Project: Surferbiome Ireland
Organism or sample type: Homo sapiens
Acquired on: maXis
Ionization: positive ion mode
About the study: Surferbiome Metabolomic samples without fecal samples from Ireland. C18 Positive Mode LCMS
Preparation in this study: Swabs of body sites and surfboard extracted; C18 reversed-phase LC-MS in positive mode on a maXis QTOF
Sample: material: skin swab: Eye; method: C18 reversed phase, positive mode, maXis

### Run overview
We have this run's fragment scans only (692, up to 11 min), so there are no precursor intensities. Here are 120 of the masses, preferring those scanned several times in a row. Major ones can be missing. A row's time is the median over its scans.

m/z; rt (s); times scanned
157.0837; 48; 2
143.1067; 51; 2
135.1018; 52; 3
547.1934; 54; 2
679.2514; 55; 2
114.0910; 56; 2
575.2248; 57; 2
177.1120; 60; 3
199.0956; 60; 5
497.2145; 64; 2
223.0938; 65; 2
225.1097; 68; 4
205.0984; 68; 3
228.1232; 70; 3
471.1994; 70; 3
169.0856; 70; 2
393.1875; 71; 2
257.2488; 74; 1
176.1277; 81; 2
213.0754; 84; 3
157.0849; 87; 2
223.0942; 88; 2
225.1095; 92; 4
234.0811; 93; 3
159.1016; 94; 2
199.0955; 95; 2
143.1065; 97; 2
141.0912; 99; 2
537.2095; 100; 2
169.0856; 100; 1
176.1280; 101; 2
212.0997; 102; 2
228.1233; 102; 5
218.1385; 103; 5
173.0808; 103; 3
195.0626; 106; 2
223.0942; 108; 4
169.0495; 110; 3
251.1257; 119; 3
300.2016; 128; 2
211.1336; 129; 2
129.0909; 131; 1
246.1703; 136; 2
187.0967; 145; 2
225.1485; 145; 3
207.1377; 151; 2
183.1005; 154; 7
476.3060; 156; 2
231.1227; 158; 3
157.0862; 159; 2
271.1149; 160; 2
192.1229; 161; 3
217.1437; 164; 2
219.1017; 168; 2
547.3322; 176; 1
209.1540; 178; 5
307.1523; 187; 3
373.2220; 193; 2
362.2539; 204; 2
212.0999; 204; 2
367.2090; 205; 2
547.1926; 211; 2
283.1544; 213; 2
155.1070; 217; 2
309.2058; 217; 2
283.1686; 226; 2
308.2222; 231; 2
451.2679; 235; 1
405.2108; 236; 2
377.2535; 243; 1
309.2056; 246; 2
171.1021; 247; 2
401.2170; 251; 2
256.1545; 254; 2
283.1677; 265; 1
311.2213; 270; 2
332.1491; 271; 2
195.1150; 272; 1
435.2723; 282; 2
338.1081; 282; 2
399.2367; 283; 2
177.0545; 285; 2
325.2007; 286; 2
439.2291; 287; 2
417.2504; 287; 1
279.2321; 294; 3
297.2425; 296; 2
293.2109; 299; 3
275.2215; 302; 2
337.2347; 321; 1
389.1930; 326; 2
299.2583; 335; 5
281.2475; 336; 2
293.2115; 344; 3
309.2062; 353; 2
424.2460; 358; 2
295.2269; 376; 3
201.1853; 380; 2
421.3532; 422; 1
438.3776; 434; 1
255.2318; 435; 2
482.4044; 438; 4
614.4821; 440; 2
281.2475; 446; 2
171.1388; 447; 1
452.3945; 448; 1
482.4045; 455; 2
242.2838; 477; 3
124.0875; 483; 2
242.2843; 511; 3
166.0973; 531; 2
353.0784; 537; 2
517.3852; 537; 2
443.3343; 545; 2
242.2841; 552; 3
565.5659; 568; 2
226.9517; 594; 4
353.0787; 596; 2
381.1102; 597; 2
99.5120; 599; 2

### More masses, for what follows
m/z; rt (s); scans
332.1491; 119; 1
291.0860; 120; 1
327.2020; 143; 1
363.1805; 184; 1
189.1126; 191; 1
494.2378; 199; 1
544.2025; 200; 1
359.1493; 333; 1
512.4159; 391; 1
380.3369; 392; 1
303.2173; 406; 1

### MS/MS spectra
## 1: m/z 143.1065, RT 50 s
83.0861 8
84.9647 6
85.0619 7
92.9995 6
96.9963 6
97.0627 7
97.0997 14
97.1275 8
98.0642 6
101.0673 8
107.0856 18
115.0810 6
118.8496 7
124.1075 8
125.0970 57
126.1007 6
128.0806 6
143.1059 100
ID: Likely formula C8H14O2 ([M+H]+, ion C8H15O2+).

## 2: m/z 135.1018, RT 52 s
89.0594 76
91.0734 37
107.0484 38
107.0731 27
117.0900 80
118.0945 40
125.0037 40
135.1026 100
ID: Tentatively 2-(2-Ethoxyethoxy)ethanol, CCOCCOCCO (C6H14O3, [M+H]+).

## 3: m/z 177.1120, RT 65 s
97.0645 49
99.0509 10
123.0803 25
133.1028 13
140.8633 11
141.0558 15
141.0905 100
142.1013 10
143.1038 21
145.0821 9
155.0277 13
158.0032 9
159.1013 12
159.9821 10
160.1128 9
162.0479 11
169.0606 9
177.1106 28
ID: Likely formula C8H16O4 ([M+H]+, ion C8H17O4+).
Peaks: 97.0645 C6H9O+; 123.0803 C8H11O+; 141.0905 C8H13O2+; 159.1013 C8H15O3+; 177.1106 C8H17O4+ (precursor)

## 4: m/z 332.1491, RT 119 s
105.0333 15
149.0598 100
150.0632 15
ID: Likely Diethylene glycol dibenzoate, O=C(OCCOCCOC(=O)c1ccccc1)c1ccccc1 or a close isomer (C18H18O5, [M+NH4]+).
Peaks: 105.0333 C7H5O+; 149.0598 C9H9O2+
Structure candidates for C18H18O5 [M+NH4]+, most likely first: Diethylene glycol dibenzoate, O=C(OCCOCCOC(=O)c1ccccc1)c1ccccc1: 0.46; none of these: 0.54

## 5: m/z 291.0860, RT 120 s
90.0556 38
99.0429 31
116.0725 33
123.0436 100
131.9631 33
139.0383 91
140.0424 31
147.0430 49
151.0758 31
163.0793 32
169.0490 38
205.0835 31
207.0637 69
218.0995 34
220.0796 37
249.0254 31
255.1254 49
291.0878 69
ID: Tentatively epicatechin, Oc1cc(O)c2c(c1)OC(c1ccc(O)c(O)c1)C(O)C2 or a related isomer (C15H14O6, [M+H]+). Some main peaks are unassigned, so the spectrum may be mixed.

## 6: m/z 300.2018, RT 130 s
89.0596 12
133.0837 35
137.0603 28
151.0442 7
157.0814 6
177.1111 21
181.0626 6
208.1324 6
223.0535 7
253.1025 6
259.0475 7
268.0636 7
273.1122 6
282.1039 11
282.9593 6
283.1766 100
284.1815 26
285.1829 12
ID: [M+NH4]+ of C12H26O7, probably Hexaethylene glycol, OCCOCCOCCOCCOCCOCCO. Class: Organooxygen compounds. This scan alone may not settle the call.
Peaks: 89.0596 C4H9O2+ from *CCOCCO; 137.0603 C8H9O2+; 283.1766 C12H27O7+
Structure candidates for C12H26O7 [M+NH4]+, most likely first: Hexaethylene glycol, OCCOCCOCCOCCOCCOCCO: 0.87; none of these: 0.13

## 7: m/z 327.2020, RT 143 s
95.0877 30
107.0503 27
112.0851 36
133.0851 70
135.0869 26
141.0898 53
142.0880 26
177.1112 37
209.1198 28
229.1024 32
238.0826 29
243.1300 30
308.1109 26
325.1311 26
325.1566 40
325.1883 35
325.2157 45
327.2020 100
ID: Tentatively heptaethylene glycol, OCCOCCOCCOCCOCCOCCOCCO (C14H30O8, [M+H]+). Some main peaks are unassigned, so the spectrum may be mixed.

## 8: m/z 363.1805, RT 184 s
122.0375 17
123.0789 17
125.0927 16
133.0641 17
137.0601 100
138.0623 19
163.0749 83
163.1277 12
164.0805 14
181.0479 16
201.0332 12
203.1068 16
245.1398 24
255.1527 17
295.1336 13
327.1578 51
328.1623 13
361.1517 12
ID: Tentatively Secoisolariciresinol, COc1cc(CC(CO)C(CO)Cc2ccc(O)c(OC)c2)ccc1O or a related isomer (C20H26O6, [M+H]+).
Peaks: 133.0641 C9H9O+; 137.0601 C8H9O2+; 163.0749 C10H11O2+; 203.1068 C13H15O2+; 245.1398 C12H21O5+; 295.1336 C19H19O3+; 327.1578 C20H23O4+
Structure candidates for C20H26O6 [M+H]+, most likely first: Secoisolariciresinol, COc1cc(CC(CO)C(CO)Cc2ccc(O)c(OC)c2)ccc1O: 0.19; Tetrahydrodehydrodiconiferyl alcohol, COc1cc(CC(CO)c2cc(CCCO)cc(OC)c2O)ccc1O: 0.05; COc1cc(CC(CO)C(CO)Cc2ccc(O)c(CO)c2)ccc1O: 0.05; none of these: 0.71

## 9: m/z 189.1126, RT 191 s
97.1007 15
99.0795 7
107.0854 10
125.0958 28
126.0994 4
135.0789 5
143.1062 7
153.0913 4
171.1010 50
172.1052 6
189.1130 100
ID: [M+H]+ of C9H16O4. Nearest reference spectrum Azelaic acid, O=C(O)CCCCCCCC(=O)O; the fit is partial, so an isomer is as likely. Belongs to Fatty Acyls.
Peaks: 97.1007 C7H13+; 107.0854 C8H11+; 125.0958 C8H13O+; 143.1062 C8H15O2+; 153.0913 C9H13O2+; 171.1010 C9H15O3+; 189.1130 C9H17O4+ (precursor)

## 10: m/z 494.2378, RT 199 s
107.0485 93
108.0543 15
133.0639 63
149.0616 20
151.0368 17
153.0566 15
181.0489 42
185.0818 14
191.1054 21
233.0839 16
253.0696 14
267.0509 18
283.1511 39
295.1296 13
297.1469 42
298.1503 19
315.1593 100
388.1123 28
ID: Likely O=C(CCc1ccc(O)cc1)CC(CCc1ccc(O)cc1)OC1OC(CO)C(O)C(O)C1O or a close isomer (C25H32O9, [M+NH4]+).
Peaks: 107.0485 C7H7O+; 133.0639 C9H9O+; 153.0566 C11H7N+•; 181.0489 C9H9O4+; 185.0818 C9H13O4+; 191.1054 C12H15O2+; 233.0839 C16H11NO+•; 253.0696 C12H13O6+; 267.0509 C12H11O7+; 297.1469 C19H21O3+; 315.1593 C19H23O4+
Structure candidates for C25H32O9 [M+NH4]+, most likely first: O=C(CCc1ccc(O)cc1)CC(CCc1ccc(O)cc1)OC1OC(CO)C(O)C(O)C1O: 0.32; O=C(CCc1ccc(O)cc1)CC(CCc1ccc(O)cc1)OCC1OC(O)C(O)C(O)C1O: 0.05; none of these: 0.63

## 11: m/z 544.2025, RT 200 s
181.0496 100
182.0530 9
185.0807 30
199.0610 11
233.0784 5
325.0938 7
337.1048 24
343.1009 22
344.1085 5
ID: Tentatively COc1cc(C(=O)OCC2OC(Oc3cc(OC)c(OC)c(OC)c3)C(O)C(O)C2O)cc(OC)c1O or a related isomer (C24H30O13, [M+NH4]+).
Peaks: 181.0496 C9H9O4+; 185.0807 C9H13O4+; 199.0610 C9H11O5+; 325.0938 C15H17O8+; 343.1009 C15H19O9+
Structure candidates for C24H30O13 [M+NH4]+, most likely first: COc1cc(C(=O)OCC2OC(Oc3cc(OC)c(OC)c(OC)c3)C(O)C(O)C2O)cc(OC)c1O: 0.20; COc1cc(C(=O)OCC2OC(Oc3c(OC)cc(CO)cc3OC)C(O)C(O)C2O)cc(OC)c1O (in silico): 0.06; none of these: 0.74

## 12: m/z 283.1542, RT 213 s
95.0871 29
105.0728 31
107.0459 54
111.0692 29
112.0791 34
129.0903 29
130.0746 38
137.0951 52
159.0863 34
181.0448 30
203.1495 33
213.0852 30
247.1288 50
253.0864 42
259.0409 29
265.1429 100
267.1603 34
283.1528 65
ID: Likely formula C15H22O5 ([M+H]+, ion C15H23O5+). Some main peaks are unassigned, so the spectrum may be mixed.

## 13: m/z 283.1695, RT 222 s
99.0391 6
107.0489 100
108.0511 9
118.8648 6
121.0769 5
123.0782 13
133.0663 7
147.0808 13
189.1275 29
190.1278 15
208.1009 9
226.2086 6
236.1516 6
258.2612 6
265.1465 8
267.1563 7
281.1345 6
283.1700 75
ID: Likely formula C19H22O2 ([M+H]+, ion C19H23O2+).
Peaks: 107.0489 C7H7O+; 147.0808 C10H11O+; 189.1275 C13H17O+; 283.1700 C19H23O2+ (precursor)

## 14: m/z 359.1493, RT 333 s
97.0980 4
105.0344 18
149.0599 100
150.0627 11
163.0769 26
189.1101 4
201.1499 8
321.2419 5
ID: Tentatively Triethylene glycol dibenzoate, O=C(OCCOCCOCCOC(=O)c1ccccc1)c1ccccc1 or a related isomer (C20H22O6, [M+H]+).
Peaks: 105.0344 C7H5O+; 149.0599 C9H9O2+
Structure candidates for C20H22O6 [M+H]+, most likely first: Triethylene glycol dibenzoate, O=C(OCCOCCOCCOC(=O)c1ccccc1)c1ccccc1: 0.43; none of these: 0.57

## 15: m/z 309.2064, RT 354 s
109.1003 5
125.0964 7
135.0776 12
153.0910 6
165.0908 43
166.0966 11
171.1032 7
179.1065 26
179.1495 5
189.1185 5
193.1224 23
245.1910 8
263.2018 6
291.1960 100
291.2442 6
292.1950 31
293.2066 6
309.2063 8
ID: A weak lead: FA 18:4;O2, C18H28O4, [M+H]+.
Peaks: 109.1003 C8H13+; 125.0964 C8H13O+; 153.0910 C9H13O2+; 165.0908 C10H13O2+; 179.1065 C11H15O2+; 193.1224 C12H17O2+; 245.1910 C17H25O+; 263.2018 C17H27O2+; 291.1960 C18H27O3+; 309.2063 C18H29O4+ (precursor)

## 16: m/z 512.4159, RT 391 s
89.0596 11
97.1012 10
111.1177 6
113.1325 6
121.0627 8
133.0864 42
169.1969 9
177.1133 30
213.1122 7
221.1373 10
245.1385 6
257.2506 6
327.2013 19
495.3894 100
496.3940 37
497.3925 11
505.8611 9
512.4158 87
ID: Tentatively Dodecylheptaglycol, CCCCCCCCCCCCOCCOCCOCCOCCOCCOCCOCCO or a related isomer (C26H54O8, [M+NH4]+). Class: Organooxygen compounds.
Peaks: 89.0596 C4H9O2+; 97.1012 C7H13+; 111.1177 C8H15+; 113.1325 C8H17+; 133.0864 C6H13O3+; 213.1122 C11H17O4+; 221.1373 C10H21O5+; 245.1385 C12H21O5+; 327.2013 C14H31O8+; 495.3894 C26H55O8+; 512.4158 C26H58NO8+ (precursor)

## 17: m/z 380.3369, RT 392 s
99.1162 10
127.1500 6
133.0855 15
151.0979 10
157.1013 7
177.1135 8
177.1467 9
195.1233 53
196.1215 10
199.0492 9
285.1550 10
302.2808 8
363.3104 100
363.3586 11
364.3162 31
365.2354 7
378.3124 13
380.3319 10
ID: Tentatively 3,6,9,12-Tetraoxatetracosan-1-ol, CCCCCCCCCCCCOCCOCCOCCOCCO or a related isomer (C20H42O5, [M+NH4]+).
Peaks: 99.1162 C7H15+; 195.1233 C8H19O5+; 363.3104 C20H43O5+

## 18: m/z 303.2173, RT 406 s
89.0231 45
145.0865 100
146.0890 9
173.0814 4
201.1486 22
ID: [M+H]+ of C16H30O5, probably dibutyl 2-butoxybutanedioate, CCCCOC(=O)CC(OCCCC)C(=O)OCCCC.
Peaks: 89.0231 C3H5O3+; 145.0865 C7H13O3+; 173.0814 C8H13O4+; 201.1486 C11H21O3+
Structure candidates for C16H30O5 [M+H]+, most likely first: dibutyl 2-butoxybutanedioate, CCCCOC(=O)CC(OCCCC)C(=O)OCCCC: 0.72; bis(2-methylpropyl) 2-(2-methylpropoxy)butanedioate, CC(C)COC(=O)CC(OCC(C)C)C(=O)OCC(C)C: 0.03; none of these: 0.25

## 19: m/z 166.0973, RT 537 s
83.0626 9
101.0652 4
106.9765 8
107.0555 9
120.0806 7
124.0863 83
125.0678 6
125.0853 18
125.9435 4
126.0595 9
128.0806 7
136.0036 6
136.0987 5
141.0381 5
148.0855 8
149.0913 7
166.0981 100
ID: Likely formula C8H11N3O ([M+H]+, ion C8H12N3O+). Class: Organonitrogen compounds. This scan alone may not settle the call.
Peaks: 124.0863 C6H10N3+; 166.0981 C8H12N3O+ (precursor)

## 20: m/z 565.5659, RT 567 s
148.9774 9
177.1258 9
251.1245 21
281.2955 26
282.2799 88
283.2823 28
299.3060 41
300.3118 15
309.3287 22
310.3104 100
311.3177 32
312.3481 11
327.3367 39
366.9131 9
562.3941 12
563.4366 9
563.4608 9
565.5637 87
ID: Tentatively N-[2-(hexadecanoylamino)ethyl]octadecanamide, CCCCCCCCCCCCCCCCCC(=O)NCCNC(=O)CCCCCCCCCCCCCCC or a related isomer (C36H72N2O2, [M+H]+).
Peaks: 281.2955 C18H37N2+; 282.2799 C18H36NO+; 299.3060 C18H39N2O+; 310.3104 C20H40NO+; 327.3367 C20H43N2O+; 565.5637 C36H73N2O2+ (precursor)

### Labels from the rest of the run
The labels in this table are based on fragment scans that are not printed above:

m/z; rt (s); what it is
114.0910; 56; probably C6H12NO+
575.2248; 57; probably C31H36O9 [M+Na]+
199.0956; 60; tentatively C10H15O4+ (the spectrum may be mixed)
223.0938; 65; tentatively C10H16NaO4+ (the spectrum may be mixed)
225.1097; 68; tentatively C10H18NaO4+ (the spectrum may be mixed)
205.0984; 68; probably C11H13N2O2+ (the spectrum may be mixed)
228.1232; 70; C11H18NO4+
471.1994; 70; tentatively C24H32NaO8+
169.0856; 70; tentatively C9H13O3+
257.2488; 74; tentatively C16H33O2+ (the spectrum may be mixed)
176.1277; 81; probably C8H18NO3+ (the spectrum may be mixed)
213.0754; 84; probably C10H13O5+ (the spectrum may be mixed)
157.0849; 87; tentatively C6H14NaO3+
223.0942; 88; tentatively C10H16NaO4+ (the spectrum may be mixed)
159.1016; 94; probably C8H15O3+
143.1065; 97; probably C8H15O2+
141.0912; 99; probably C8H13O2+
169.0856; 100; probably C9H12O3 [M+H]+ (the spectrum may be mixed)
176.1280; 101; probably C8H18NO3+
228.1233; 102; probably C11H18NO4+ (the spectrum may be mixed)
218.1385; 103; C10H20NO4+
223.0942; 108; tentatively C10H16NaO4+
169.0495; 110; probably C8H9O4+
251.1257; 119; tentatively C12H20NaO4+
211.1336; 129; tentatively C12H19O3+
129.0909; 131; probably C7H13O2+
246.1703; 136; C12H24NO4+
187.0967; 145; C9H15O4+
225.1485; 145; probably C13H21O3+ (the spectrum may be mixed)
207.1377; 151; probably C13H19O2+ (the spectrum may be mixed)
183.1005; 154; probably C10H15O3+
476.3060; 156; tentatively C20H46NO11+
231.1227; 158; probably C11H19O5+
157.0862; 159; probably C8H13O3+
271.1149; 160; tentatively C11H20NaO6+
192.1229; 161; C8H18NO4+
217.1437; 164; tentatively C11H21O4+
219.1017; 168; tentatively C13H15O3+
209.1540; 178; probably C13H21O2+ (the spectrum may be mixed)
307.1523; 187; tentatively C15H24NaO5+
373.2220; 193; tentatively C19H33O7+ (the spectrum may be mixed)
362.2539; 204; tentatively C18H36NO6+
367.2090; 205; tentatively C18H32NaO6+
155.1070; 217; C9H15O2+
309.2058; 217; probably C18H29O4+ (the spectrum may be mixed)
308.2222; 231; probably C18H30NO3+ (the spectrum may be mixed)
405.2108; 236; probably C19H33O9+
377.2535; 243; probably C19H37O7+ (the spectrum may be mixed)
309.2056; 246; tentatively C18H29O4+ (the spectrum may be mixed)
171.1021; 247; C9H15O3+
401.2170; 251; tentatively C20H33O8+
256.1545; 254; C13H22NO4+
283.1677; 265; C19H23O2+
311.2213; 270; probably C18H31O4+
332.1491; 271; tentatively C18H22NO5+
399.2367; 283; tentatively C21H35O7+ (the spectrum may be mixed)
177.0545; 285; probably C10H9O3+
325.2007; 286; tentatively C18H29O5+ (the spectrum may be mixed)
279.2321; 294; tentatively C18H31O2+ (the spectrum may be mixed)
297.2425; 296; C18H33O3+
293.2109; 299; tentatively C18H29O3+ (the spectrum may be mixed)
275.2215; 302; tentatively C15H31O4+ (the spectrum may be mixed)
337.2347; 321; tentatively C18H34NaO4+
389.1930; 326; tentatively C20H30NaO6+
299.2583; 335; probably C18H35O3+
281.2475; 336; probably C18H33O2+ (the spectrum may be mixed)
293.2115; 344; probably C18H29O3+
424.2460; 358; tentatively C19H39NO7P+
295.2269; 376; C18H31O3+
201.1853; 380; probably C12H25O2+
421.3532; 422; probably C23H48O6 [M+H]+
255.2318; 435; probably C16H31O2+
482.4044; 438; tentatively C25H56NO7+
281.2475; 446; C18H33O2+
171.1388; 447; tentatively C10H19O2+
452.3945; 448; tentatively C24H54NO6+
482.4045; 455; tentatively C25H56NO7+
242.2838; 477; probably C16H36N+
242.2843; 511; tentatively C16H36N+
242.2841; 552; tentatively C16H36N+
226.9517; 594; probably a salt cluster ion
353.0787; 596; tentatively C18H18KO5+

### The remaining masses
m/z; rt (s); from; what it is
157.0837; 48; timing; probably [M+Na]+ of the molecule that gives 135.1018 (tentatively 2-(2-Ethoxyethoxy)ethanol), usually a lab contaminant
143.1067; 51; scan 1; probably C8H14O2 [M+H]+
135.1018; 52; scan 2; tentatively 2-(2-Ethoxyethoxy)ethanol, C6H14O3 [M+H]+, usually a lab contaminant
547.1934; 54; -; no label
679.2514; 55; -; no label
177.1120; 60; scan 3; probably C8H16O4 [M+H]+
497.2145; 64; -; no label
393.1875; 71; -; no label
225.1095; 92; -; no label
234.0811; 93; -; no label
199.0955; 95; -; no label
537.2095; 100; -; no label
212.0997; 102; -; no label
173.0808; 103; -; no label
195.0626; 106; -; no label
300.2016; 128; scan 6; likely Hexaethylene glycol, C12H26O7 [M+NH4]+, usually a lab contaminant
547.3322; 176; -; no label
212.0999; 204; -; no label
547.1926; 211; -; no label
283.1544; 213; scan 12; probably C15H22O5 [M+H]+ (the spectrum may be mixed)
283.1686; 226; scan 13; probably C19H22O2 [M+H]+
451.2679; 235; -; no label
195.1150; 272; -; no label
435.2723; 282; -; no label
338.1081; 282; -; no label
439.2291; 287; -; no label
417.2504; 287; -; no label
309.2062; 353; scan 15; tentatively FA 18:4;O2, C18H28O4 [M+H]+
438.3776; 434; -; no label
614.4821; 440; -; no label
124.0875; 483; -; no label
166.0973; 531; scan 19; probably C8H11N3O [M+H]+
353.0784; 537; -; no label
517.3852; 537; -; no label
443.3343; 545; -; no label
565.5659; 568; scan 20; tentatively N-[2-(hexadecanoylamino)ethyl]octadecanamide or an isomer, C36H72N2O2 [M+H]+, usually a lab contaminant
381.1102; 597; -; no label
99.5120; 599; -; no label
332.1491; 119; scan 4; likely Diethylene glycol dibenzoate or an isomer, C18H18O5 [M+NH4]+, usually a lab contaminant
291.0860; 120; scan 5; tentatively epicatechin or an isomer, C15H14O6 [M+H]+ (the spectrum may be mixed)
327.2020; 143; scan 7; tentatively heptaethylene glycol, C14H30O8 [M+H]+ (the spectrum may be mixed), usually a lab contaminant
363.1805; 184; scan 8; tentatively Secoisolariciresinol or an isomer, C20H26O6 [M+H]+
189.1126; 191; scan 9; tentatively Azelaic acid or an isomer, C9H16O4 [M+H]+
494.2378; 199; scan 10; likely O=C(CCc1ccc(O)cc1)CC(CCc1ccc(O)cc1)OC1OC(CO)C(O)C(O)C1O or an isomer, C25H32O9 [M+NH4]+
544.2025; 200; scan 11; tentatively COc1cc(C(=O)OCC2OC(Oc3cc(OC)c(OC)c(OC)c3)C(O)C(O)C2O)cc(OC)c1O or an isomer, C24H30O13 [M+NH4]+
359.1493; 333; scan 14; tentatively Triethylene glycol dibenzoate or an isomer, C20H22O6 [M+H]+, usually a lab contaminant
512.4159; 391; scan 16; tentatively Dodecylheptaglycol or an isomer, C26H54O8 [M+NH4]+, usually a lab contaminant
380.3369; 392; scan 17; tentatively 3,6,9,12-Tetraoxatetracosan-1-ol or an isomer, C20H42O5 [M+NH4]+, usually a lab contaminant
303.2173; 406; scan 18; likely dibutyl 2-butoxybutanedioate, C16H30O5 [M+H]+, usually a lab contaminant

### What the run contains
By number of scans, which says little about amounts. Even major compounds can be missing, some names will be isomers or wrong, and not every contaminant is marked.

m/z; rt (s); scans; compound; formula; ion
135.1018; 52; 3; tentatively 2-(2-Ethoxyethoxy)ethanol, usually a lab contaminant; C6H14O3; [M+H]+
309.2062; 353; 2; tentatively FA 18:4;O2; C18H28O4; [M+H]+
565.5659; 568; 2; tentatively N-[2-(hexadecanoylamino)ethyl]octadecanamide or an isomer, usually a lab contaminant; C36H72N2O2; [M+H]+
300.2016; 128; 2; likely Hexaethylene glycol, usually a lab contaminant; C12H26O7; [M+NH4]+
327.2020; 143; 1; tentatively heptaethylene glycol (the spectrum may be mixed), usually a lab contaminant; C14H30O8; [M+H]+
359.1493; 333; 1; tentatively Triethylene glycol dibenzoate or an isomer, usually a lab contaminant; C20H22O6; [M+H]+
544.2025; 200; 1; tentatively COc1cc(C(=O)OCC2OC(Oc3cc(OC)c(OC)c(OC)c3)C(O)C(O)C2O)cc(OC)c1O or an isomer; C24H30O13; [M+NH4]+
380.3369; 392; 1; tentatively 3,6,9,12-Tetraoxatetracosan-1-ol or an isomer, usually a lab contaminant; C20H42O5; [M+NH4]+
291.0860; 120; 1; tentatively epicatechin or an isomer (the spectrum may be mixed); C15H14O6; [M+H]+
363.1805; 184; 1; tentatively Secoisolariciresinol or an isomer; C20H26O6; [M+H]+
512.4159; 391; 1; tentatively Dodecylheptaglycol or an isomer, usually a lab contaminant; C26H54O8; [M+NH4]+
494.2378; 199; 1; likely O=C(CCc1ccc(O)cc1)CC(CCc1ccc(O)cc1)OC1OC(CO)C(O)C(O)C1O or an isomer; C25H32O9; [M+NH4]+
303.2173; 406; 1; likely dibutyl 2-butoxybutanedioate, usually a lab contaminant; C16H30O5; [M+H]+
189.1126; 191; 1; tentatively Azelaic acid or an isomer; C9H16O4; [M+H]+
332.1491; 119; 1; likely Diethylene glycol dibenzoate or an isomer, usually a lab contaminant; C18H18O5; [M+NH4]+